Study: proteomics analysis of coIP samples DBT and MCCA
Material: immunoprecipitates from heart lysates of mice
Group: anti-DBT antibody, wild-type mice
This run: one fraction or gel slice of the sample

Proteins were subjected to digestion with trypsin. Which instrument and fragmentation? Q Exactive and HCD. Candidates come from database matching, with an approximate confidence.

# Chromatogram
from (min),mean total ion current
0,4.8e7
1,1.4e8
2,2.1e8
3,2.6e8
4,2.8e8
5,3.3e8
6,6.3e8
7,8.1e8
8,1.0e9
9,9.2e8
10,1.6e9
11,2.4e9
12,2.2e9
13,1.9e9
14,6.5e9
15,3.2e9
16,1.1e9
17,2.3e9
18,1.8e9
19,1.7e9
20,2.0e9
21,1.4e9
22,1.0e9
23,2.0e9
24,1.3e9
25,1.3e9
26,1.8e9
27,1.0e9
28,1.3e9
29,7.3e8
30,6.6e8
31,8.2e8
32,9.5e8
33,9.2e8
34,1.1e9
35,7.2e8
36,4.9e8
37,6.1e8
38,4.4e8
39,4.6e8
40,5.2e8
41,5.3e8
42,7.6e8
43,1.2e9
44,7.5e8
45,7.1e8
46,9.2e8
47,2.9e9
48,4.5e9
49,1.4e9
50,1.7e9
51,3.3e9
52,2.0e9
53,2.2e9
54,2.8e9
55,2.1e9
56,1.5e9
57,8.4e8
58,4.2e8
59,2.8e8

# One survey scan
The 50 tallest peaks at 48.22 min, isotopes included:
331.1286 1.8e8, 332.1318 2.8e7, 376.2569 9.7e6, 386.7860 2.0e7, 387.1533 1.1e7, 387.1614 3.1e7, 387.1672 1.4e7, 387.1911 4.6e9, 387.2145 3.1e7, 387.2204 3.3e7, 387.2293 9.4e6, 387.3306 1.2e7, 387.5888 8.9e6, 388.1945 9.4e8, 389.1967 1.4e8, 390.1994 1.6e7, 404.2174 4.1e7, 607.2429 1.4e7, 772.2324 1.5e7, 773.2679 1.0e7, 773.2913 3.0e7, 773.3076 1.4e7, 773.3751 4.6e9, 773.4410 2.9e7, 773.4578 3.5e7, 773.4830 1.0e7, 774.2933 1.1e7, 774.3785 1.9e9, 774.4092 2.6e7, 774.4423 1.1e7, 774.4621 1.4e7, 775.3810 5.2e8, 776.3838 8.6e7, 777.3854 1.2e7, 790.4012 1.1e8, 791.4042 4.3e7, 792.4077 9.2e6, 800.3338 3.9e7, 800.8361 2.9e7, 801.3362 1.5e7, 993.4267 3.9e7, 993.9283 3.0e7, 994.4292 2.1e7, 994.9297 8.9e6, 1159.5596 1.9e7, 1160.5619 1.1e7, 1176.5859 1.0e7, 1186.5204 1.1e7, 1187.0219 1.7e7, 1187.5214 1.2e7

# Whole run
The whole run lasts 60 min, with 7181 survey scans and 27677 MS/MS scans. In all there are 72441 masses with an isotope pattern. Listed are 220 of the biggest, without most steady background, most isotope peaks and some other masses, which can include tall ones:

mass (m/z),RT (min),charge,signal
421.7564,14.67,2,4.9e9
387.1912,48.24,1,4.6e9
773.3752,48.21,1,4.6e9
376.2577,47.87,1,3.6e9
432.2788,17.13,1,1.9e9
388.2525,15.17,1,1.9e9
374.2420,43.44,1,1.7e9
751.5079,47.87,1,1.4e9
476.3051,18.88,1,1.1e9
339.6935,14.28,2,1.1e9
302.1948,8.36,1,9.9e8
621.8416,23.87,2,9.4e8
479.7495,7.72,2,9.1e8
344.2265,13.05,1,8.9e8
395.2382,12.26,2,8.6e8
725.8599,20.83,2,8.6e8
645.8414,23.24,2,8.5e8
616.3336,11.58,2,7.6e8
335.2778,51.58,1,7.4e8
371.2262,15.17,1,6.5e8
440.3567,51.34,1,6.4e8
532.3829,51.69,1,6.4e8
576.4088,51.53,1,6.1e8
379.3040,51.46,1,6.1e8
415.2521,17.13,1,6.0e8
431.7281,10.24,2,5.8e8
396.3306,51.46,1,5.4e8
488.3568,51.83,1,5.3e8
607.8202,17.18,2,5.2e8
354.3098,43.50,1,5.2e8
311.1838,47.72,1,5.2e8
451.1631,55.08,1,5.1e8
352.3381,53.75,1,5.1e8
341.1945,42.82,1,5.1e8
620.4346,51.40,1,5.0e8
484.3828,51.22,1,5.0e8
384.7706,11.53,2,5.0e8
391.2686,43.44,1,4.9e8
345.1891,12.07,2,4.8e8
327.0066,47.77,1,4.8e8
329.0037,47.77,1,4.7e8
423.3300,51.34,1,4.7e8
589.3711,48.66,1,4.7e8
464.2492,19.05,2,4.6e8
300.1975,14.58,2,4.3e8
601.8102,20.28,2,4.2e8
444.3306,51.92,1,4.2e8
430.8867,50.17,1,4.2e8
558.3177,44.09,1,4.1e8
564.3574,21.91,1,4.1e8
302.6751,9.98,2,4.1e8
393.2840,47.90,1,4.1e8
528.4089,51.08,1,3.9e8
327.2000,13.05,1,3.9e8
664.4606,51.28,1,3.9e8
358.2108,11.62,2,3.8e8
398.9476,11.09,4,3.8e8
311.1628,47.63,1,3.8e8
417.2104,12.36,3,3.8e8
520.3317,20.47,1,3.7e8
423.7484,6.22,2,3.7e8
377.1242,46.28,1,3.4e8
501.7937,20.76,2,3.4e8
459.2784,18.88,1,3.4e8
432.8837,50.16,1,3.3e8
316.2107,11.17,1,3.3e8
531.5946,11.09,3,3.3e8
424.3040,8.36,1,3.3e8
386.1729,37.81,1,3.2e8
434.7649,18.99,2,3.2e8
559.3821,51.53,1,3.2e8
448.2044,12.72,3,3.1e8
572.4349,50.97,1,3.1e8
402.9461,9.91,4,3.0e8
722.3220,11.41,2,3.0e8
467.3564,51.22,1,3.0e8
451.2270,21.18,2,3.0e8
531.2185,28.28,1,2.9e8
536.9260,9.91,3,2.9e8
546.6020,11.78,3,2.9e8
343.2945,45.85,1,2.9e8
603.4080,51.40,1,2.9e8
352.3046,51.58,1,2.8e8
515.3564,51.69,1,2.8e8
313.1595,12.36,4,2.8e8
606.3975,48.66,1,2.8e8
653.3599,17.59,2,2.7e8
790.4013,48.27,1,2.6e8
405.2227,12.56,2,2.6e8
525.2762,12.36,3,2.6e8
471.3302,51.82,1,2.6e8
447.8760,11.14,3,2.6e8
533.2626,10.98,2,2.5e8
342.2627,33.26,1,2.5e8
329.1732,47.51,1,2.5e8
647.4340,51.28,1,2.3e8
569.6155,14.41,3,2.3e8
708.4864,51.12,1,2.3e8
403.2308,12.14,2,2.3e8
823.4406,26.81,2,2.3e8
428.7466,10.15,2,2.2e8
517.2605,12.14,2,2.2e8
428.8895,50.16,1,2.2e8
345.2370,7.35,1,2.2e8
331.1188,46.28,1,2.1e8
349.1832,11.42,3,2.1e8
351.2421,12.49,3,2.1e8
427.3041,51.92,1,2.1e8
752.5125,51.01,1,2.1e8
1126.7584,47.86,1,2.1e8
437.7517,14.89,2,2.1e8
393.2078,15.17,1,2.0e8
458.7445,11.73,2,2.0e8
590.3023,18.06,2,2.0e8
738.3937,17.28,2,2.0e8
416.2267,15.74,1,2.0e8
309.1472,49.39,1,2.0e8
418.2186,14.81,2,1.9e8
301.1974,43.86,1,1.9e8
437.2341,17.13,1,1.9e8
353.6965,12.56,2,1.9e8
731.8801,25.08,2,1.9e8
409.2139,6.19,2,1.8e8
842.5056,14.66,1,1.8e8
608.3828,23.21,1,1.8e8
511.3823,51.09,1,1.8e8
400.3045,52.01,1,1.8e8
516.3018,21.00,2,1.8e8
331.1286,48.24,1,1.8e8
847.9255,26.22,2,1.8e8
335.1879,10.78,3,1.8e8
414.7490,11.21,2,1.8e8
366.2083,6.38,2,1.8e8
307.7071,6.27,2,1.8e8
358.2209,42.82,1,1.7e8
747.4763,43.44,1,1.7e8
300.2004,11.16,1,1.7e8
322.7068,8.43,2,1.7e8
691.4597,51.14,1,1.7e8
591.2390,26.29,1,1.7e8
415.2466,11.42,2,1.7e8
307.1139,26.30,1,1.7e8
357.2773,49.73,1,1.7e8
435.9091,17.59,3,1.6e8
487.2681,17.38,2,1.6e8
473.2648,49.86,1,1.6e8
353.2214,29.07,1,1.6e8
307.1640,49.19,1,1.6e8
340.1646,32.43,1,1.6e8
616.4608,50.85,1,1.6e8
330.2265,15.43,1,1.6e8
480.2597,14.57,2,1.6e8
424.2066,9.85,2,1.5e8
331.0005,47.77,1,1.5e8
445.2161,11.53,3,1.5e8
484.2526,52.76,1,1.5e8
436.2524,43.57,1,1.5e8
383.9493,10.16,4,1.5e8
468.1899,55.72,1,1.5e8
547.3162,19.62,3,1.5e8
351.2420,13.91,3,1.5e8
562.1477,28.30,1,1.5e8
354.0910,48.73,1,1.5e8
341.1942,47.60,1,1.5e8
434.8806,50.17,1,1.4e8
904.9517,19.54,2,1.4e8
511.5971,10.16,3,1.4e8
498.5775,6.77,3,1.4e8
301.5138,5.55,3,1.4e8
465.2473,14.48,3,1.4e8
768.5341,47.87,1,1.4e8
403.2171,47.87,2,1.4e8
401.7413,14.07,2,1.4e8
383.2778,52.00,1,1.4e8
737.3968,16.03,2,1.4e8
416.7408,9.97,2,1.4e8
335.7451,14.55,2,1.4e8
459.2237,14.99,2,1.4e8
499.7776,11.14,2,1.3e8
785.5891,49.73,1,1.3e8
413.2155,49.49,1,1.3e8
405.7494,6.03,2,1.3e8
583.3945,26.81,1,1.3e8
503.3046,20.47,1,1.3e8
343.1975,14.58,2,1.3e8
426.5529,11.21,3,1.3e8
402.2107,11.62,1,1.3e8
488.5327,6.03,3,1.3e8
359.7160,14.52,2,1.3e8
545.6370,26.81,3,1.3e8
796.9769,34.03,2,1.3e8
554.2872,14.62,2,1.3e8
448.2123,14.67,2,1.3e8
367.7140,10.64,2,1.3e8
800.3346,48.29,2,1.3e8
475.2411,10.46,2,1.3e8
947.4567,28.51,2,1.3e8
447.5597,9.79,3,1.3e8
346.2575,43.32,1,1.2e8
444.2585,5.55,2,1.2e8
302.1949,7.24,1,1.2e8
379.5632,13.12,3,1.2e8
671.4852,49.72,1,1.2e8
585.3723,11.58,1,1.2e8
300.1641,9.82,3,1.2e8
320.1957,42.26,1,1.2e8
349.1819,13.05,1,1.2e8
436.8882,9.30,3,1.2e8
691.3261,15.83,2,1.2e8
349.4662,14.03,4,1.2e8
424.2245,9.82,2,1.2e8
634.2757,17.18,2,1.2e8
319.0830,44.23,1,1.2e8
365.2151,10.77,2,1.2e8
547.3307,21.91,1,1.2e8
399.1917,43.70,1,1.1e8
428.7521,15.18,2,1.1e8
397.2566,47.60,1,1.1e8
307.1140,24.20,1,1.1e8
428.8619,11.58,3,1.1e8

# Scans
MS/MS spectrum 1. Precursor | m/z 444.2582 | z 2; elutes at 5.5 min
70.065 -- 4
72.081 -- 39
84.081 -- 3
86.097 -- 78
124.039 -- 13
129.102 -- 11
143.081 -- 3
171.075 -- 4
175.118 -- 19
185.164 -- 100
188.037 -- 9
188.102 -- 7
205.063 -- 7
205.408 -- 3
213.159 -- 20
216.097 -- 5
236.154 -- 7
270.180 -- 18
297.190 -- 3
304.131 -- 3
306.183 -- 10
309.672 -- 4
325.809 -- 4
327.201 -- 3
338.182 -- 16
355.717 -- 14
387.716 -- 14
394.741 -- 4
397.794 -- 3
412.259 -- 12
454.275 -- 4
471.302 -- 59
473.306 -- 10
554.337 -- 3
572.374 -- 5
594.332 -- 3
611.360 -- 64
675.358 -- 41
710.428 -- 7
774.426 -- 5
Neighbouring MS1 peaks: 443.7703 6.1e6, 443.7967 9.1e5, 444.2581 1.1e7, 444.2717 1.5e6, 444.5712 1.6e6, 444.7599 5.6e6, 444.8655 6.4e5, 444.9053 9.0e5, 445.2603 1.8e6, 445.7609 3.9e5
Peak labels:
y1 +R 175.118
y4 +PAK 471.302
y4++ 236.154
y5++ +M(+15.99) 309.672
y6 +G 675.358
y6++ 338.182
y7 +V 774.426
y7++ 387.716
b2 +LV 213.159
b3 +G 270.180
y4-NH3 454.275
y5-CH4SO 554.337
y6-CH4SO 611.360
y6-CH4SO++ 306.183
y7-CH4SO 710.428
y7-CH4SO++ 355.717
a2 185.164
precursor-CH4SO++ 412.259
internal GM(+15.99) 205.063
internal PAK 297.190
internal VGM(+15.99) 304.131
imm P 70.065
imm V 72.081
imm K-NH3 84.081
imm L/I 86.097
Call: LVGM(+15.99)PAKR
Probability: 0.99
Protein: Stress-70 protein, mitochondrial (Hspa9, P38647)

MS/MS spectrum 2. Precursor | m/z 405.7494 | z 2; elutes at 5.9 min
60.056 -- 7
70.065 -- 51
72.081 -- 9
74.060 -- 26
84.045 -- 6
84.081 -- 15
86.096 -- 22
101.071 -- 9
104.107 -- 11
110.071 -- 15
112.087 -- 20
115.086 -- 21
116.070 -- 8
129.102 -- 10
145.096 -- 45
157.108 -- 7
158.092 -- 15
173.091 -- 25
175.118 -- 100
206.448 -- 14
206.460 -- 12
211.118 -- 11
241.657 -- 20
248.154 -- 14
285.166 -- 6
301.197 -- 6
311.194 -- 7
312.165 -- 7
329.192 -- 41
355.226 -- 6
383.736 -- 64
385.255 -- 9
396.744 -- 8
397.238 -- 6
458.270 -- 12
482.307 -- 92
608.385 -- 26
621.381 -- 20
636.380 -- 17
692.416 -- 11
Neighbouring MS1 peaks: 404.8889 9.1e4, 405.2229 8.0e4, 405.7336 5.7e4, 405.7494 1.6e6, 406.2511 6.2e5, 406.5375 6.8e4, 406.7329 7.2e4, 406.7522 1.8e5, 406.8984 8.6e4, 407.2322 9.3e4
Peak labels:
y1 +R 175.118
y3 +PL 385.255
y4 +P 482.307
y4++ 241.657
y6++ +AR 355.226
b2 +TA 173.091
b3 +R 329.192
b6 +PPL 636.380
y1-H2O 157.108
y1-NH3 158.092
y5-NH3 621.381
y5-NH3++ 311.194
y6-NH3 692.416
b3-NH3 312.165
a1 74.060
a2 145.096
a3 301.197
a6 608.385
precursor-H2O++ 396.744
precursor-NH3++ 397.238
imm P 70.065
imm L/I 86.096
imm R-NH3 112.087
Call: TARPPLR
Probability: 0.98

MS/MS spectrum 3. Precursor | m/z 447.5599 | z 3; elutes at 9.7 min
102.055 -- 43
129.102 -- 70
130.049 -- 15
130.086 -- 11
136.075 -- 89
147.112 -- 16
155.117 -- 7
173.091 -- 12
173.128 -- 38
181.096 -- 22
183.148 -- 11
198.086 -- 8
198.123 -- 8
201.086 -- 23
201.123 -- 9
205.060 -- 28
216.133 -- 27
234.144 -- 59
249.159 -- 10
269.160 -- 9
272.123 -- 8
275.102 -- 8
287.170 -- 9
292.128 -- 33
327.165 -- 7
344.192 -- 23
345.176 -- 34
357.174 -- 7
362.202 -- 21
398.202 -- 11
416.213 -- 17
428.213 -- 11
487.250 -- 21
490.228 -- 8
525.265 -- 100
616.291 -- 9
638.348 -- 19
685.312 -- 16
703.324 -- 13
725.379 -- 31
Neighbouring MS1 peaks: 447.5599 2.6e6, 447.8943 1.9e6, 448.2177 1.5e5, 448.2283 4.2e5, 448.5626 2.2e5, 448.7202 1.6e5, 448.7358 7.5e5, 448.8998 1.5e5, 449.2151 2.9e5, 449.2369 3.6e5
Peak labels:
y1 +K 147.112
y2 +S 234.144
y3 +Q 362.202
y4 +Y 525.265
y5 +L 638.348
y6 +S 725.379
b2 +SK 216.133
b3 +A 287.170
b4 +E 416.213
b5 +A 487.250
b6 +E 616.291
b7 +S 703.324
y1-H2O 129.102
y1-NH3 130.086
y3-H2O 344.192
y3-NH3 345.176
y3-NH3++ 173.091
b2-H2O 198.123
b3-H2O 269.160
b4-H2O 398.202
b7-H2O 685.312
internal SL-CO 173.128
internal AE 201.086
internal SL 201.123
internal AEA 272.123
internal YQ 292.128
imm E 102.055
imm Y 136.075
Call: SKAEAESLYQSK
Probability: 0.99
Protein: Keratin, type II cytoskeletal 1 (KRT1, P04264, Homo sapiens) (or a close relative), a common contaminant

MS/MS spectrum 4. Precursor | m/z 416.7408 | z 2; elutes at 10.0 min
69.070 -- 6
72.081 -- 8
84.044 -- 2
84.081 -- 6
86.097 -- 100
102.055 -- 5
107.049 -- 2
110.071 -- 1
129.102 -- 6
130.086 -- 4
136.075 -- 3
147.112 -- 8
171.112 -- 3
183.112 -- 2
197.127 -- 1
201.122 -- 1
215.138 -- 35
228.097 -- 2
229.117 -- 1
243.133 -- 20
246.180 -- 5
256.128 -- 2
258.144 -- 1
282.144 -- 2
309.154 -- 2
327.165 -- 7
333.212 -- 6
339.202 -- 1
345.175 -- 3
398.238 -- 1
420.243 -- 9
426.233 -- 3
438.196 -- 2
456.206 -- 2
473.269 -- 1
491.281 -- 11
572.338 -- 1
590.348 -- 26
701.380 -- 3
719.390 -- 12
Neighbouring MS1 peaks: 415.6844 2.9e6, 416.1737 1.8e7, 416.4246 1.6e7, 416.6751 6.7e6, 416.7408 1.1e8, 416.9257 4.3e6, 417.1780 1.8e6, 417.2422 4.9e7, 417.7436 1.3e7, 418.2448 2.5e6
Peak labels:
y1 +K 147.112
y2 +V 246.180
y3 +S 333.212
y4 +S 420.243
y5 +A 491.281
y6 +V 590.348
y7 +E 719.390
b2 +IE 243.133
y1-H2O 129.102
y1-NH3 130.086
y5-H2O 473.269
y6-H2O 572.338
y7-H2O 701.380
a2 215.138
internal VA 171.112
internal EV-CO 201.122
internal EV 229.117
internal VAS 258.144
internal VASS 345.175
imm V 72.081
imm E-H2O 84.044
imm K-NH3 84.081
imm L/I 86.097
imm E 102.055
Call: IEVASSVK
Probability: 0.99
Protein: Sarcoplasmic/endoplasmic reticulum calcium ATPase 2 (Atp2a2, O55143)

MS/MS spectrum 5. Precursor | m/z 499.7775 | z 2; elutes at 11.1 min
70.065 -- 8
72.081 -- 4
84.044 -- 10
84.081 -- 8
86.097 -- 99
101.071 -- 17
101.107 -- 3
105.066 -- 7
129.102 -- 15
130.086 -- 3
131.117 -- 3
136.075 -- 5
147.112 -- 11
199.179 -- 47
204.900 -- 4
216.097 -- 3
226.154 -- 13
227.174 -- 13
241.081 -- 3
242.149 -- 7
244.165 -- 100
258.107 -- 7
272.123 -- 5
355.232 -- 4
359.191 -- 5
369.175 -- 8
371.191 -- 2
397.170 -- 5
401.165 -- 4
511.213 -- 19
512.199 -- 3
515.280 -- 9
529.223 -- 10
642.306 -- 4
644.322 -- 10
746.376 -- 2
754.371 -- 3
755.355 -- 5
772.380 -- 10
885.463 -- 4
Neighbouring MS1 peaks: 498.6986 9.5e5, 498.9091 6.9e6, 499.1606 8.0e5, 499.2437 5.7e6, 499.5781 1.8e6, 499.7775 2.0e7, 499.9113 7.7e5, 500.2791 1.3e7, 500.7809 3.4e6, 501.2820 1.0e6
Peak labels:
y1 +K 147.112
y2 +P 244.165
y3 +D 359.191
y5 +GV 515.280
y6 +E 644.322
y7 +Q 772.380
y8 +L 885.463
b2 +IL 227.174
b3 +Q 355.232
y1-H2O 129.102
y1-NH3 130.086
y2-H2O 226.154
y7-H2O 754.371
y7-NH3 755.355
a2 199.179
internal LQ 242.149
internal QE 258.107
internal GVD 272.123
internal GVDP 369.175
internal LQE 371.191
internal EGVD 401.165
imm P 70.065
imm V 72.081
imm E-H2O 84.044
imm K-NH3 84.081
imm L/I 86.097
imm Q 101.071
imm K 101.107
Call: ILQEGVDPK
Probability: 0.99
Protein: Trifunctional enzyme subunit alpha, mitochondrial (Hadha, Q8BMS1)

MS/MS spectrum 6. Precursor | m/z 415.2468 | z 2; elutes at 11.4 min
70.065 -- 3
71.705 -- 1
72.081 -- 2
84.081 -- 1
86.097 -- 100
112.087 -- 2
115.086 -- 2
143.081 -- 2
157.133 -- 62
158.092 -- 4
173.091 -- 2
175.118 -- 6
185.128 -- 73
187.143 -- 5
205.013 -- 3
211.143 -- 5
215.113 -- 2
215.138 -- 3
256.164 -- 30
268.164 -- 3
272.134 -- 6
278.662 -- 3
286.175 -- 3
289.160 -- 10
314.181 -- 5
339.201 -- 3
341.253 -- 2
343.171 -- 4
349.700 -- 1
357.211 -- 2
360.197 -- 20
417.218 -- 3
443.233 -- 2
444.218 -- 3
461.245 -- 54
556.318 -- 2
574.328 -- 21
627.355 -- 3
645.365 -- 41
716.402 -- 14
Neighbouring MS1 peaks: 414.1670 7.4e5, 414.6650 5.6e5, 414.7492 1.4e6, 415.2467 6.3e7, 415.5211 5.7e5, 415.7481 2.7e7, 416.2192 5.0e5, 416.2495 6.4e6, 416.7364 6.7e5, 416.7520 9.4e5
Peak labels:
y1 +R 175.118
y3 +GG 289.160
y4 +A 360.197
y5 +T 461.245
y6 +L 574.328
y7 +A 645.365
y8 +A 716.402
b2 +LA 185.128
b3 +A 256.164
y1-NH3 158.092
y2-NH3 215.113
y3-NH3 272.134
y4-NH3 343.171
y5-H2O 443.233
y5-NH3 444.218
y6-H2O 556.318
y6-H2O++ 278.662
y7-H2O 627.355
y7-H2O++ 314.181
y8-H2O++ 349.700
a2 157.133
internal AA-CO 115.086
internal AA 143.081
internal TA 173.091
internal LT-CO 187.143
internal LT 215.138
internal ALT-H2O 268.164
internal ALT 286.175
internal AALT 357.211
imm L/I 86.097
imm R-NH3 112.087
Call: LAALTAGGR
Probability: 0.99
Protein: Carnitine O-palmitoyltransferase 1, muscle isoform (Cpt1b, Q924X2)

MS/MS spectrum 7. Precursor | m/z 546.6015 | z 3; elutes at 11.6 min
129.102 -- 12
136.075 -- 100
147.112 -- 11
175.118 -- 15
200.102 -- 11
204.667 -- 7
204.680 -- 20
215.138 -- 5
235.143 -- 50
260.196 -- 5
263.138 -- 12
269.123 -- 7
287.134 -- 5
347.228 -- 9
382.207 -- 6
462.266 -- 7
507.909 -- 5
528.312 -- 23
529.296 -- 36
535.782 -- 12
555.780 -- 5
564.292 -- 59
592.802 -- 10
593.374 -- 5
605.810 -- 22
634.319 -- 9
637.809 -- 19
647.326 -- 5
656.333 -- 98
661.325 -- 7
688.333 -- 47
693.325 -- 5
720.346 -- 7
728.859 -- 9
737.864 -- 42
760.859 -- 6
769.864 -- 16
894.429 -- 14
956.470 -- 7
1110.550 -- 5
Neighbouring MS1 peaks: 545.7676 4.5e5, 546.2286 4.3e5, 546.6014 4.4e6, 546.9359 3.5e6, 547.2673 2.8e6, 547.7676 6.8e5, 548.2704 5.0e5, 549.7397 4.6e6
Peak labels:
y1 +R 175.118
y4 +LSS 462.266
y6 +EE 720.346
y9++ +PPR 535.782
y10++ +G 564.292
y11++ +M(+15.99) 637.809
y12++ +T 688.333
y13++ +Y 769.864
b2 +VY 263.138
y8-NH3 956.470
y10-NH3 1110.550
y10-NH3++ 555.780
y11-CH4SO++ 605.810
y12-CH4SO++ 656.333
y13-CH4SO++ 737.864
y13-H2O++ 760.859
a2 235.143
imm Y 136.075
Call: VYTM(+15.99)GPPREELSSR
Probability: 0.99

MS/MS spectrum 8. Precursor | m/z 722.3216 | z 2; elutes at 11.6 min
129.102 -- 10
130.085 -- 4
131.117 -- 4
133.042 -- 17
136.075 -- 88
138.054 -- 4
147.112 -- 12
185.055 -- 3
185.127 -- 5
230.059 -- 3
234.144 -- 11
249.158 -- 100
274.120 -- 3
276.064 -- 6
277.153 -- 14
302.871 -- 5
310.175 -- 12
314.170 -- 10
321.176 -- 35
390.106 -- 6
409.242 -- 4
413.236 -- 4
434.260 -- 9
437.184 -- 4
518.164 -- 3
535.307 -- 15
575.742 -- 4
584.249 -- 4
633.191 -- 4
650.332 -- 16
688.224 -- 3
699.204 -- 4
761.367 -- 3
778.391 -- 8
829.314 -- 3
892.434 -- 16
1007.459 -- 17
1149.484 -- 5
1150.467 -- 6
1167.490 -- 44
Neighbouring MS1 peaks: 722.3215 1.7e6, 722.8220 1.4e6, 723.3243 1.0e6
Peak labels:
y1 +K 147.112
y2 +S 234.144
y3 +S 321.176
y4 +I 434.260
y5 +T 535.307
y6 +D 650.332
y7 +Q 778.391
y8 +N 892.434
y9 +D 1007.459
y10 +C(+57.02) 1167.490
y10++ 584.249
b2 +YI 277.153
b3 +C(+57.02) 437.184
y1-H2O 129.102
y1-NH3 130.085
y7-NH3 761.367
y10-H2O 1149.484
y10-NH3 1150.467
a2 249.158
internal IC(+57.02) 274.120
internal C(+57.02)D 276.064
internal C(+57.02)DN 390.106
internal C(+57.02)DNQ 518.164
imm C(cam) 133.042
imm Y 136.075
Call: YIC(+57.02)DNQDTISSK
Probability: 0.99
Protein: Albumin (ALB, P02769, Bos taurus), a common contaminant

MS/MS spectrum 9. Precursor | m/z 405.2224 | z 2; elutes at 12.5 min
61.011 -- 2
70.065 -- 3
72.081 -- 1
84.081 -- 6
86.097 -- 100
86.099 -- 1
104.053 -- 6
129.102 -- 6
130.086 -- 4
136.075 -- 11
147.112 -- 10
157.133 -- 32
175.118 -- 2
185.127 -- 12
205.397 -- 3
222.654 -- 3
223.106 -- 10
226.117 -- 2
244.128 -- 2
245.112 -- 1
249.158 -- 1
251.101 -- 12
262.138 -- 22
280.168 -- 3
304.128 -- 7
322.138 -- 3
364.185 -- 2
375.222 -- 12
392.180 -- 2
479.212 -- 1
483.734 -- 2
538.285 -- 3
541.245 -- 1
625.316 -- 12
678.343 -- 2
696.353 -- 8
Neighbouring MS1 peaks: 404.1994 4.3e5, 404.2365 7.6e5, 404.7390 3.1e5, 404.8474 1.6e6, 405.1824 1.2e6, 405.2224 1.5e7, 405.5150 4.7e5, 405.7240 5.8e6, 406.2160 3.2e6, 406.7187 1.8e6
Peak labels:
y1 +K 147.112
y2 +D 262.138
y3 +L 375.222
y4 +Y 538.285
y5 +S 625.316
y6 +A 696.353
b2 +LA 185.127
y1-H2O 129.102
y1-NH3 130.086
y2-H2O 244.128
y2-NH3 245.112
y6-H2O 678.343
a2 157.133
internal SY-CO 223.106
internal SY 251.101
internal ASY-H2O 304.128
internal ASY 322.138
internal SYL 364.185
internal YLD 392.180
internal SYLD 479.212
imm K-NH3 84.081
imm L/I 86.097
imm Y 136.075
Call: LASYLDK
Probability: 0.99
Protein: Keratin, type I cytoskeletal 9 (KRT9, P35527, Homo sapiens) (or a close relative), a common contaminant

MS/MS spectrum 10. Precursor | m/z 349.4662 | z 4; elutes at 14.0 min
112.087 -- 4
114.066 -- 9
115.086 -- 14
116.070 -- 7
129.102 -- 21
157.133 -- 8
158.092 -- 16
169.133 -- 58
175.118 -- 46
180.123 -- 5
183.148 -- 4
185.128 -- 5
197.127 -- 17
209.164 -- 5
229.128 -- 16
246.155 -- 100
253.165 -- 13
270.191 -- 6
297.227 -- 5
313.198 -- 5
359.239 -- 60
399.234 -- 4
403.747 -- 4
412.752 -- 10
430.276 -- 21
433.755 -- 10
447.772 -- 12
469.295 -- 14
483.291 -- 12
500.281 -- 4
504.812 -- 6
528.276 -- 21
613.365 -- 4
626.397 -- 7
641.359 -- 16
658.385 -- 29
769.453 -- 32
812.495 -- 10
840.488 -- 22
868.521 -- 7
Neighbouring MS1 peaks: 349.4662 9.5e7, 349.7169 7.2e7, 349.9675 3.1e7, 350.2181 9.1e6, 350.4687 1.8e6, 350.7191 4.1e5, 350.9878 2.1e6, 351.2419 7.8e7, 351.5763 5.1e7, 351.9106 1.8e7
Peak labels:
y1 +R 175.118
y2 +A 246.155
y3 +L 359.239
y3++ 180.123
y4 +A 430.276
y6 +PV 626.397
b2 +LR 270.191
b3 +E 399.234
b4 +E 528.276
b5 +L 641.359
b6 +K 769.453
b7++ +P 433.755
b8++ +V 483.291
y1-NH3 158.092
y2-NH3 229.128
b2-NH3 253.165
a4 500.281
a5 613.365
internal AL-CO 157.133
internal PV-CO 169.133
internal AL 185.128
internal PV 197.127
imm R-NH3 112.087
Call: LREELKPVALAR
Probability: 0.99
Protein: Lipoamide acyltransferase component of branched-chain alpha-keto acid dehydrogenase complex, mitochondrial (Dbt, P53395)

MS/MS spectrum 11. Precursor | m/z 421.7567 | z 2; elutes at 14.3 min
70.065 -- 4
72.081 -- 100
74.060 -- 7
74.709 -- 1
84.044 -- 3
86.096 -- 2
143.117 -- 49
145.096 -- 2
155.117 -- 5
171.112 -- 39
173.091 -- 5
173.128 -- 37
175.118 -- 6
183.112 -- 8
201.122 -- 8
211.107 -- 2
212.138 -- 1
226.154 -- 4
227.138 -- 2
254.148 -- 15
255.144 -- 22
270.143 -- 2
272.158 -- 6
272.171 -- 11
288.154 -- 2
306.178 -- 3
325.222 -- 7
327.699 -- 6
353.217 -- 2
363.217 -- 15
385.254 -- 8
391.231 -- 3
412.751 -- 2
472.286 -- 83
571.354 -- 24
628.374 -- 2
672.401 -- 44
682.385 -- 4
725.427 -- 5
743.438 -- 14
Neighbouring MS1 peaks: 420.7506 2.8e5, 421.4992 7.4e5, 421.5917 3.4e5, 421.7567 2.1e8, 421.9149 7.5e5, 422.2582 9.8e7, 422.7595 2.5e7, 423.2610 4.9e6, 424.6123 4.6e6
Peak labels:
y1 +R 175.118
y2 +P 272.171
y3 +L 385.254
y4 +S 472.286
y6 +TV 672.401
y7 +A 743.438
b2 +VA 171.112
b3 +T 272.158
y2-NH3 255.144
y6-H2O++ 327.699
y7-H2O 725.427
y7-H2O++ 363.217
b3-H2O 254.148
b4-H2O 353.217
a2 143.117
precursor-H2O++ 412.751
internal AT-CO 145.096
internal AT 173.091
internal TV-CO 173.128
internal TV-H2O 183.112
internal TV 201.122
internal TVS-H2O 270.143
internal TVS 288.154
imm P 70.065
imm V 72.081
imm T 74.060
imm L/I 86.096
Call: VATVSLPR
Probability: 0.99
Protein: Trypsin (P00761, Sus scrofa), a common contaminant

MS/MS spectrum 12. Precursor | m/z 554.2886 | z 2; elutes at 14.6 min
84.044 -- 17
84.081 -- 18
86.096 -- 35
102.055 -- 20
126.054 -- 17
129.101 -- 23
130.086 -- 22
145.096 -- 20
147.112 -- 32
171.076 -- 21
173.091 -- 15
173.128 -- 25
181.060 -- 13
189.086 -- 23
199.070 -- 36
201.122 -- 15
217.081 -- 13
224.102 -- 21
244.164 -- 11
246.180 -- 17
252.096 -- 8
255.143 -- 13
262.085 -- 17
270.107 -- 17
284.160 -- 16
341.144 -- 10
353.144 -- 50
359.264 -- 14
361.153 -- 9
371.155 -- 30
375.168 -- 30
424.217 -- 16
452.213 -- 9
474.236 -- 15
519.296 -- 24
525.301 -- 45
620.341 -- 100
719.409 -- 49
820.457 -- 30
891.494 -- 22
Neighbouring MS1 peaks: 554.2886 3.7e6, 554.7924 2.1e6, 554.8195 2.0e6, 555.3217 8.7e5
Peak labels:
y1 +K 147.112
y2 +V 246.180
y3 +L 359.264
y4 +C(+57.02) 519.296
y5 +T 620.341
y6 +V 719.409
y7 +T 820.457
y8 +A 891.494
b2 +ES 217.081
y1-H2O 129.101
y1-NH3 130.086
b2-H2O 199.070
b3-H2O 270.107
b4-H2O 371.155
a1 102.055
a2 189.086
internal AT-CO 145.096
internal AT 173.091
internal TV-CO 173.128
internal TV 201.122
internal TC(+57.02) 262.085
internal VTC(+57.02) 361.153
internal TC(+57.02)L 375.168
internal VTC(+57.02)L 474.236
imm E-H2O 84.044
imm K-NH3 84.081
imm L/I 86.096
Call: ESATVTC(+57.02)LVK
Probability: 0.99
Protein: Immunoglobulin heavy constant mu (Ighm, P01872)

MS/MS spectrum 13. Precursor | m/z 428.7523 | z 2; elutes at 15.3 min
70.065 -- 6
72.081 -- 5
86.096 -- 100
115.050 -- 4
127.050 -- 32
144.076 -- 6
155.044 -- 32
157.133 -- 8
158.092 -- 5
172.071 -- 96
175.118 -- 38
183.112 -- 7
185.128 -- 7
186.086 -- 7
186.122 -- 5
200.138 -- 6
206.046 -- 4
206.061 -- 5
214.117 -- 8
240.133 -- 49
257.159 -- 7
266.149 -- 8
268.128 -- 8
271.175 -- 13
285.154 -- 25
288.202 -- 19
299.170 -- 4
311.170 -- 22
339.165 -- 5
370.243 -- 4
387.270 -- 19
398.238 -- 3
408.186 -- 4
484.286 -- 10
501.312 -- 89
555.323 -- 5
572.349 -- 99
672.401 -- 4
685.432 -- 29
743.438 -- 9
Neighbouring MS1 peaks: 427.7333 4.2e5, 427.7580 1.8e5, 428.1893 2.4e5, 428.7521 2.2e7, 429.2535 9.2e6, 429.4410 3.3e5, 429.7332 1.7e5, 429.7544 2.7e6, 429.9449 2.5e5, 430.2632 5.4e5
Peak labels:
y1 +R 175.118
y2 +I 288.202
y3 +V 387.270
y4 +N 501.312
y5 +A 572.349
y6 +L 685.432
b2 +GN 172.071
b3 +L 285.154
y1-NH3 158.092
y2-NH3 271.175
y3-NH3 370.243
y4-NH3 484.286
y5-NH3 555.323
b2-NH3 155.044
b3-NH3 268.128
b4-NH3 339.165
a2 144.076
a3 257.159
internal LA-CO 157.133
internal LA 185.128
internal AN 186.086
internal NV-CO 186.122
internal NV 214.117
internal NLA 299.170
internal LANV 398.238
imm V 72.081
imm L/I 86.096
Call: GNLANVIR
Probability: 0.99
Protein: ADP/ATP translocase 1 (Slc25a4, P48962) (or a close relative)

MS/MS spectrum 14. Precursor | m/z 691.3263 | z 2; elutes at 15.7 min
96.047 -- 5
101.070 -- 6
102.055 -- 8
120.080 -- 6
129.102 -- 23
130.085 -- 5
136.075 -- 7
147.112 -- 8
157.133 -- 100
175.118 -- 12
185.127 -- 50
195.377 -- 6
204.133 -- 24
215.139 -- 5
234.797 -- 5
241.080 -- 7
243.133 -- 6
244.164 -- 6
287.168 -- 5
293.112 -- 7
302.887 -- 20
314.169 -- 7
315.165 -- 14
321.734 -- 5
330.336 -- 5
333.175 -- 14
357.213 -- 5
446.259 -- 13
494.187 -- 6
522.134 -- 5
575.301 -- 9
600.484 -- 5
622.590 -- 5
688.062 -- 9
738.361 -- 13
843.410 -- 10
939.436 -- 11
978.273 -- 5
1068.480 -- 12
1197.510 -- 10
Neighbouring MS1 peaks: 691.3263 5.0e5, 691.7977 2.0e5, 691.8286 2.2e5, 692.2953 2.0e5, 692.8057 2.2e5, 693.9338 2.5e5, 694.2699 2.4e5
Peak labels:
y1 +K 147.112
y2 +G 204.133
y3 +E 333.175
y4 +L 446.259
y5 +E 575.301
y6 +Y 738.361
y8 +SN 939.436
y9 +E 1068.480
y10 +E 1197.510
b2 +AL 185.127
b3 +E 314.169
y1-H2O 129.102
y1-NH3 130.085
y3-H2O 315.165
a2 157.133
internal LE-CO 215.139
internal LE 243.133
internal YE 293.112
internal ESNY 494.187
imm E 102.055
imm Y 136.075
Call: ALEESNYELEGK
Probability: 0.99
Protein: Keratin, type I cytoskeletal 10 (KRT10, P13645, Homo sapiens) (or a close relative), a common contaminant

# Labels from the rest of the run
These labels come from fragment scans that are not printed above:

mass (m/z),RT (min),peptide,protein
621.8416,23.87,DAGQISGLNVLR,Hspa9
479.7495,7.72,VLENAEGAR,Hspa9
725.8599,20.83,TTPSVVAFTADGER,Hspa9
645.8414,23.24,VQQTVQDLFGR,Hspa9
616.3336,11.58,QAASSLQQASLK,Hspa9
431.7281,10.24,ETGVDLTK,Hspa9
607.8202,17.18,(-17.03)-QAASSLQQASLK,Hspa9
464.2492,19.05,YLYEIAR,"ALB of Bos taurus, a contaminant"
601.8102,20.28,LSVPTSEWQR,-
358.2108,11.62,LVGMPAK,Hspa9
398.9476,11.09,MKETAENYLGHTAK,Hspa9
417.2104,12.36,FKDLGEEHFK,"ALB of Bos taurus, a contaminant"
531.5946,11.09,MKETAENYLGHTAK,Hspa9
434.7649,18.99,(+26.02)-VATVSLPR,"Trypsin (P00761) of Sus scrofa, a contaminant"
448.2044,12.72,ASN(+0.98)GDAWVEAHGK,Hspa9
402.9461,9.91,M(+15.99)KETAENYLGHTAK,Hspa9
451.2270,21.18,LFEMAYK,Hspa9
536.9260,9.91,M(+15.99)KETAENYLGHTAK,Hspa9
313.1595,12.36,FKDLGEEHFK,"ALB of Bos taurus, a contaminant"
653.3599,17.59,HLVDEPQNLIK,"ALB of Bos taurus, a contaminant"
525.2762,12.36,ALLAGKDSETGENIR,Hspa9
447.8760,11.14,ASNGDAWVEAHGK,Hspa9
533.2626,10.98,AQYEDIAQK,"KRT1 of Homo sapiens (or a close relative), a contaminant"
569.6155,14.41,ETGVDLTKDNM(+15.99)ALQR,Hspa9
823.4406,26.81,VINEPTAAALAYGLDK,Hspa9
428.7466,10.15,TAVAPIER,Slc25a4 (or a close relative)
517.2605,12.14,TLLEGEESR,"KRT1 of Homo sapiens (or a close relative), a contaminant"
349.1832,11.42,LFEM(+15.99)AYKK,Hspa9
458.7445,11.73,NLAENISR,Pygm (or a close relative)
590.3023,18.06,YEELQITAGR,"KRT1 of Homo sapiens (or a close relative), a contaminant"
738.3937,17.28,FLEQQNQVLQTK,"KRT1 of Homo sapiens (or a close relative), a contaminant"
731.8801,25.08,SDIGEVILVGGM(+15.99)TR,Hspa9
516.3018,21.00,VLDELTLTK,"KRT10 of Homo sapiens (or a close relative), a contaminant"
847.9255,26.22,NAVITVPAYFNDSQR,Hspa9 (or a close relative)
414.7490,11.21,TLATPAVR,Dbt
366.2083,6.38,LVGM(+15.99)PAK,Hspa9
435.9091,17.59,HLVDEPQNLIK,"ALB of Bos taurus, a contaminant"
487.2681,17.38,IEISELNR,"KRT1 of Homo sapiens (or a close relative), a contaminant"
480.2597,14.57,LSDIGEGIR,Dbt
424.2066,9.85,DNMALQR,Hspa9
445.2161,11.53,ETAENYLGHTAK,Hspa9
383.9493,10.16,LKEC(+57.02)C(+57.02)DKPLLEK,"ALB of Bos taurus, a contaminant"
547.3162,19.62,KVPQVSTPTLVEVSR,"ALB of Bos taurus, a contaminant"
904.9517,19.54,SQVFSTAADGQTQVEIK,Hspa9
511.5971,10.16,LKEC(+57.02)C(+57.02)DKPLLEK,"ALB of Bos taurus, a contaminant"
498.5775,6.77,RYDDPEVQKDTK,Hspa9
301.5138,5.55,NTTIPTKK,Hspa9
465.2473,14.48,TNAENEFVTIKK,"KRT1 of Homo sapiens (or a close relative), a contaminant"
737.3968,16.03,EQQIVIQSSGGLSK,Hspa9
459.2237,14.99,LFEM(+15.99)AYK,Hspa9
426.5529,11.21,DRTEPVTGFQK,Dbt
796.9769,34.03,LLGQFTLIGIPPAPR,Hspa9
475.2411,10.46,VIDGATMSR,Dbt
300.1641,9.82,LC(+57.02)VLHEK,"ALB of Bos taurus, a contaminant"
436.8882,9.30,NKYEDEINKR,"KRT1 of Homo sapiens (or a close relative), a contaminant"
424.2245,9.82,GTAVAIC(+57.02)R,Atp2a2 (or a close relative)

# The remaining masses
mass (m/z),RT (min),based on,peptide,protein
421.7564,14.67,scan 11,VATVSLPR,"Trypsin (P00761) of Sus scrofa, a contaminant"
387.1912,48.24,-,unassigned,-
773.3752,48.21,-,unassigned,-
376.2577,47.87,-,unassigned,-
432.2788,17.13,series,"likely a PEG-type polymer or detergent, in a series 44.026 Da apart in neutral mass",-
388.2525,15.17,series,"likely a PEG-type polymer or detergent, in a series 44.026 Da apart in neutral mass",-
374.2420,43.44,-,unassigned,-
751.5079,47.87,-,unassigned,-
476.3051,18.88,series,"likely a PEG-type polymer or detergent, in a series 44.026 Da apart in neutral mass",-
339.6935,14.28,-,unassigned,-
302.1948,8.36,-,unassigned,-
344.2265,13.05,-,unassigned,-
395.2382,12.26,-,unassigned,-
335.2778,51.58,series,"likely a PEG-type polymer or detergent, in a series 44.026 Da apart in neutral mass",-
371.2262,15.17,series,"likely a PEG-type polymer or detergent, in a series 44.026 Da apart in neutral mass",-
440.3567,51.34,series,"likely a PEG-type polymer or detergent, in a series 44.026 Da apart in neutral mass",-
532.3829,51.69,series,"likely a PEG-type polymer or detergent, in a series 44.026 Da apart in neutral mass",-
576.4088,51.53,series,"likely a PEG-type polymer or detergent, in a series 44.026 Da apart in neutral mass",-
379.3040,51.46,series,"likely a PEG-type polymer or detergent, in a series 44.026 Da apart in neutral mass",-
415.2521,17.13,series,"likely a PEG-type polymer or detergent, in a series 44.026 Da apart in neutral mass",-
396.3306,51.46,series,"likely a PEG-type polymer or detergent, in a series 44.026 Da apart in neutral mass",-
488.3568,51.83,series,"likely a PEG-type polymer or detergent, in a series 44.026 Da apart in neutral mass",-
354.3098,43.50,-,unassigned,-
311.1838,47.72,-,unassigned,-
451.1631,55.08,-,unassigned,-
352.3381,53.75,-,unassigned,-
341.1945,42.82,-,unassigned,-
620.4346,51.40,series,"likely a PEG-type polymer or detergent, in a series 44.026 Da apart in neutral mass",-
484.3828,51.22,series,"likely a PEG-type polymer or detergent, in a series 44.026 Da apart in neutral mass",-
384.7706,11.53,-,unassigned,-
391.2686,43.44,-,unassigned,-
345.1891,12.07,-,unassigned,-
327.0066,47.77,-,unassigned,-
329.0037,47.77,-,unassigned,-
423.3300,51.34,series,"likely a PEG-type polymer or detergent, in a series 44.026 Da apart in neutral mass",-
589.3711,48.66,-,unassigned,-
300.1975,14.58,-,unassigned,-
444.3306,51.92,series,"likely a PEG-type polymer or detergent, in a series 44.026 Da apart in neutral mass",-
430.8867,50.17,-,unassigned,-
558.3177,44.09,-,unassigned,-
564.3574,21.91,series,"likely a PEG-type polymer or detergent, in a series 44.026 Da apart in neutral mass",-
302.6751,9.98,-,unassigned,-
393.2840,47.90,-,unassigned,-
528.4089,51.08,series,"likely a PEG-type polymer or detergent, in a series 44.026 Da apart in neutral mass",-
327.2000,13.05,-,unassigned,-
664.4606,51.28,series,"likely a PEG-type polymer or detergent, in a series 44.026 Da apart in neutral mass",-
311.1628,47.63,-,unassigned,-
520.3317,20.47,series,"likely a PEG-type polymer or detergent, in a series 44.026 Da apart in neutral mass",-
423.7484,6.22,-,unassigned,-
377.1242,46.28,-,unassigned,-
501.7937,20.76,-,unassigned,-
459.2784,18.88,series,"likely a PEG-type polymer or detergent, in a series 44.026 Da apart in neutral mass",-
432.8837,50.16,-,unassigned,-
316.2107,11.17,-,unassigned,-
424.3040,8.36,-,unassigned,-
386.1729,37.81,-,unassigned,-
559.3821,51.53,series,"likely a PEG-type polymer or detergent, in a series 44.026 Da apart in neutral mass",-
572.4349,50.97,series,"likely a PEG-type polymer or detergent, in a series 44.026 Da apart in neutral mass",-
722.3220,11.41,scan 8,YIC(+57.02)DNQDTISSK,"ALB of Bos taurus, a contaminant"
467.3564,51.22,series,"likely a PEG-type polymer or detergent, in a series 44.026 Da apart in neutral mass",-
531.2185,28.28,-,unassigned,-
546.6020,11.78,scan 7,VYTM(+15.99)GPPREELSSR,-
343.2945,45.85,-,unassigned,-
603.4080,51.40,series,"likely a PEG-type polymer or detergent, in a series 44.026 Da apart in neutral mass",-
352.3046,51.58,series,"likely a PEG-type polymer or detergent, in a series 44.026 Da apart in neutral mass",-
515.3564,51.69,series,"likely a PEG-type polymer or detergent, in a series 44.026 Da apart in neutral mass",-
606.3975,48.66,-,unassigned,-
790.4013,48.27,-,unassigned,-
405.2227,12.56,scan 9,LASYLDK,"KRT9 of Homo sapiens (or a close relative), a contaminant"
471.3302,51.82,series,"likely a PEG-type polymer or detergent, in a series 44.026 Da apart in neutral mass",-
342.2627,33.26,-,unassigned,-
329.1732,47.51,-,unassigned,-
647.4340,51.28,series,"likely a PEG-type polymer or detergent, in a series 44.026 Da apart in neutral mass",-
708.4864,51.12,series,"likely a PEG-type polymer or detergent, in a series 44.026 Da apart in neutral mass",-
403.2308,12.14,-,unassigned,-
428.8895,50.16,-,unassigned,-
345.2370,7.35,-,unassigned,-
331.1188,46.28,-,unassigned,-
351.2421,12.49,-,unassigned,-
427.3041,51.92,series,"likely a PEG-type polymer or detergent, in a series 44.026 Da apart in neutral mass",-
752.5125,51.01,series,"likely a PEG-type polymer or detergent, in a series 44.026 Da apart in neutral mass",-
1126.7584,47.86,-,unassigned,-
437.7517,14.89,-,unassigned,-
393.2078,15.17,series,"likely a PEG-type polymer or detergent, in a series 44.026 Da apart in neutral mass",-
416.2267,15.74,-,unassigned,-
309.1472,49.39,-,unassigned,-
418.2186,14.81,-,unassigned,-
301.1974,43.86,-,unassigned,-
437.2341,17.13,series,"likely a PEG-type polymer or detergent, in a series 44.026 Da apart in neutral mass",-
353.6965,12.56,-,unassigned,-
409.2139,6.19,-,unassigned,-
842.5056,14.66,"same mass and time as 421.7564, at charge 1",VATVSLPR,"Trypsin (P00761) of Sus scrofa, a contaminant"
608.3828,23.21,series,"likely a PEG-type polymer or detergent, in a series 44.026 Da apart in neutral mass",-
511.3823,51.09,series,"likely a PEG-type polymer or detergent, in a series 44.026 Da apart in neutral mass",-
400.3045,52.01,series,"likely a PEG-type polymer or detergent, in a series 44.026 Da apart in neutral mass",-
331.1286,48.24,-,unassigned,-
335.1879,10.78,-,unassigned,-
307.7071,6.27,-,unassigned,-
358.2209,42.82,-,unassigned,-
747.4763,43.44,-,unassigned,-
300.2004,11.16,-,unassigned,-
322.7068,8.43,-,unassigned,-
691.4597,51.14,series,"likely a PEG-type polymer or detergent, in a series 44.026 Da apart in neutral mass",-
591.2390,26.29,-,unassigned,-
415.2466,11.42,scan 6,LAALTAGGR,Cpt1b
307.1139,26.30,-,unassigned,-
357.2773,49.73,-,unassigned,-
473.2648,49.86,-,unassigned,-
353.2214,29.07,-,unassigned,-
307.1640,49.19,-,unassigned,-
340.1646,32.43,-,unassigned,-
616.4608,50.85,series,"likely a PEG-type polymer or detergent, in a series 44.026 Da apart in neutral mass",-
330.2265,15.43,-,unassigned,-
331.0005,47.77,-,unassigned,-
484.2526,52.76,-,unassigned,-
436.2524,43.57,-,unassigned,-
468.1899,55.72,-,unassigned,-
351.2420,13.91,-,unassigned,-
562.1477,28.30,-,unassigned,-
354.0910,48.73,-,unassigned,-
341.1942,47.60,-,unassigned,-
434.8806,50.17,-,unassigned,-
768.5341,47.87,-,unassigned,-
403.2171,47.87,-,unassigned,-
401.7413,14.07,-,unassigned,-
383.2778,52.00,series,"likely a PEG-type polymer or detergent, in a series 44.026 Da apart in neutral mass",-
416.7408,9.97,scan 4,IEVASSVK,Atp2a2
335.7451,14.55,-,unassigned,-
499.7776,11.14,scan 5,ILQEGVDPK,Hadha
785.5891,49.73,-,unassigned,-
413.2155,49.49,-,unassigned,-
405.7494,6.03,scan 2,TARPPLR,-
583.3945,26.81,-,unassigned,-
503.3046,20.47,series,"likely a PEG-type polymer or detergent, in a series 44.026 Da apart in neutral mass",-
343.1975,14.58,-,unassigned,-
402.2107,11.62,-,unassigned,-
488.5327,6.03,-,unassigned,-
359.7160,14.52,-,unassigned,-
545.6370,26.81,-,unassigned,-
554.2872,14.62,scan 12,ESATVTC(+57.02)LVK,Ighm
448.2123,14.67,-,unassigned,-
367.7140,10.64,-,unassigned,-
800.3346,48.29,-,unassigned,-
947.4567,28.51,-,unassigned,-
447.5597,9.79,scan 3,SKAEAESLYQSK,"KRT1 of Homo sapiens (or a close relative), a contaminant"
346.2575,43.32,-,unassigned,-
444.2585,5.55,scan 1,LVGM(+15.99)PAKR,Hspa9
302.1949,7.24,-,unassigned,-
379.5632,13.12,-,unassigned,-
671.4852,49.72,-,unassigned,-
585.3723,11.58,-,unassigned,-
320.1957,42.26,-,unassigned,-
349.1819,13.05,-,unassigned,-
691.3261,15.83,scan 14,ALEESNYELEGK,"KRT10 of Homo sapiens (or a close relative), a contaminant"
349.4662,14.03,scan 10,LREELKPVALAR,Dbt
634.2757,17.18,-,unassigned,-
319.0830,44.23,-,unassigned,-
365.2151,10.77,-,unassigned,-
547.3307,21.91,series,"likely a PEG-type polymer or detergent, in a series 44.026 Da apart in neutral mass",-
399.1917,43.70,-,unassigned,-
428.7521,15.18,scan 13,GNLANVIR,Slc25a4 (or a close relative)
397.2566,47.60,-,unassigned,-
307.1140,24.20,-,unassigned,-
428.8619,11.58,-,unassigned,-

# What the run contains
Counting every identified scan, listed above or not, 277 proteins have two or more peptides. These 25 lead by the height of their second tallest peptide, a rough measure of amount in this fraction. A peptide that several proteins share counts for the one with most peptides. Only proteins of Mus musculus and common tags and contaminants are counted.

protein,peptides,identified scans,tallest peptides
"Stress-70 protein, mitochondrial (Hspa9, P38647)",105,626,9.4e8 9.1e8 8.6e8
"Albumin (ALB, P02769, Bos taurus), a common contaminant",76,304,6.2e8 4.6e8 3.8e8
"Keratin, type II cytoskeletal 1 (KRT1, P04264, Homo sapiens), a common contaminant",54,154,2.5e8 2.2e8 2.0e8
"Keratin, type I cytoskeletal 10 (KRT10, P13645, Homo sapiens), a common contaminant",41,109,2.3e8 1.8e8 1.7e8
"Lipoamide acyltransferase component of branched-chain alpha-keto acid dehydrogenase complex, mitochondrial (Dbt, P53395)",29,143,1.8e8 1.6e8 1.3e8
"Sarcoplasmic/endoplasmic reticulum calcium ATPase 2 (Atp2a2, O55143)",64,241,1.4e8 1.2e8 1.0e8
"ADP/ATP translocase 1 (Slc25a4, P48962)",24,57,2.2e8 1.1e8 1.0e8
"Trifunctional enzyme subunit alpha, mitochondrial (Hadha, Q8BMS1)",38,103,1.3e8 1.0e8 9.1e7
"Keratin, type II cytoskeletal 2 epidermal (KRT2, P35908, Homo sapiens), a common contaminant",45,77,1.4e8 9.3e7 8.4e7
"ATP synthase F(1) complex subunit alpha, mitochondrial (Atp5f1a, Q03265)",34,96,1.0e8 9.2e7 9.1e7
"Trypsin (P00761, Sus scrofa), a common contaminant",15,80,4.9e9 8.7e7 9.9e6
"Glycogen phosphorylase, muscle form (Pygm, Q9WUB3)",62,139,2.0e8 8.0e7 7.3e7
"Isocitrate dehydrogenase [NADP], mitochondrial (Idh2, P54071)",22,45,8.6e7 8.0e7 5.9e7
"Keratin, type I cytoskeletal 9 (KRT9, P35527, Homo sapiens), a common contaminant",32,67,2.6e8 7.3e7 7.2e7
"Endoplasmic reticulum chaperone BiP (Hspa5, P20029)",44,108,1.3e8 6.9e7 6.5e7
"ATP-dependent 6-phosphofructokinase, muscle type (Pfkm, P47857)",37,77,1.0e8 6.2e7 3.9e7
"Glycogen phosphorylase, brain form (Pygb, Q8CI94)",37,69,7.0e7 5.9e7 5.3e7
"Carnitine O-palmitoyltransferase 1, muscle isoform (Cpt1b, Q924X2)",34,103,1.7e8 5.7e7 4.6e7
"Heat shock cognate 71 kDa protein (Hspa8, P63017)",37,84,8.9e7 5.2e7 4.4e7
"Electrogenic aspartate/glutamate antiporter SLC25A13, mitochondrial (Slc25a13, Q9QXX4)",38,64,5.3e7 5.1e7 3.2e7
"Heterogeneous nuclear ribonucleoprotein U (Hnrnpu, Q8VEK3)",33,63,9.3e7 4.8e7 4.1e7
"Heat shock protein 75 kDa, mitochondrial (Trap1, Q9CQN1)",40,83,6.6e7 4.7e7 4.0e7
"Heterogeneous nuclear ribonucleoprotein U-like protein 1 (Hnrnpul1, Q8VDM6)",33,56,4.0e7 3.9e7 3.1e7
"Glyceraldehyde-3-phosphate dehydrogenase (Gapdh, P16858)",14,27,4.8e7 3.7e7 2.4e7
"Immunoglobulin heavy constant mu (Ighm, P01872)",17,25,1.3e8 3.7e7 2.0e7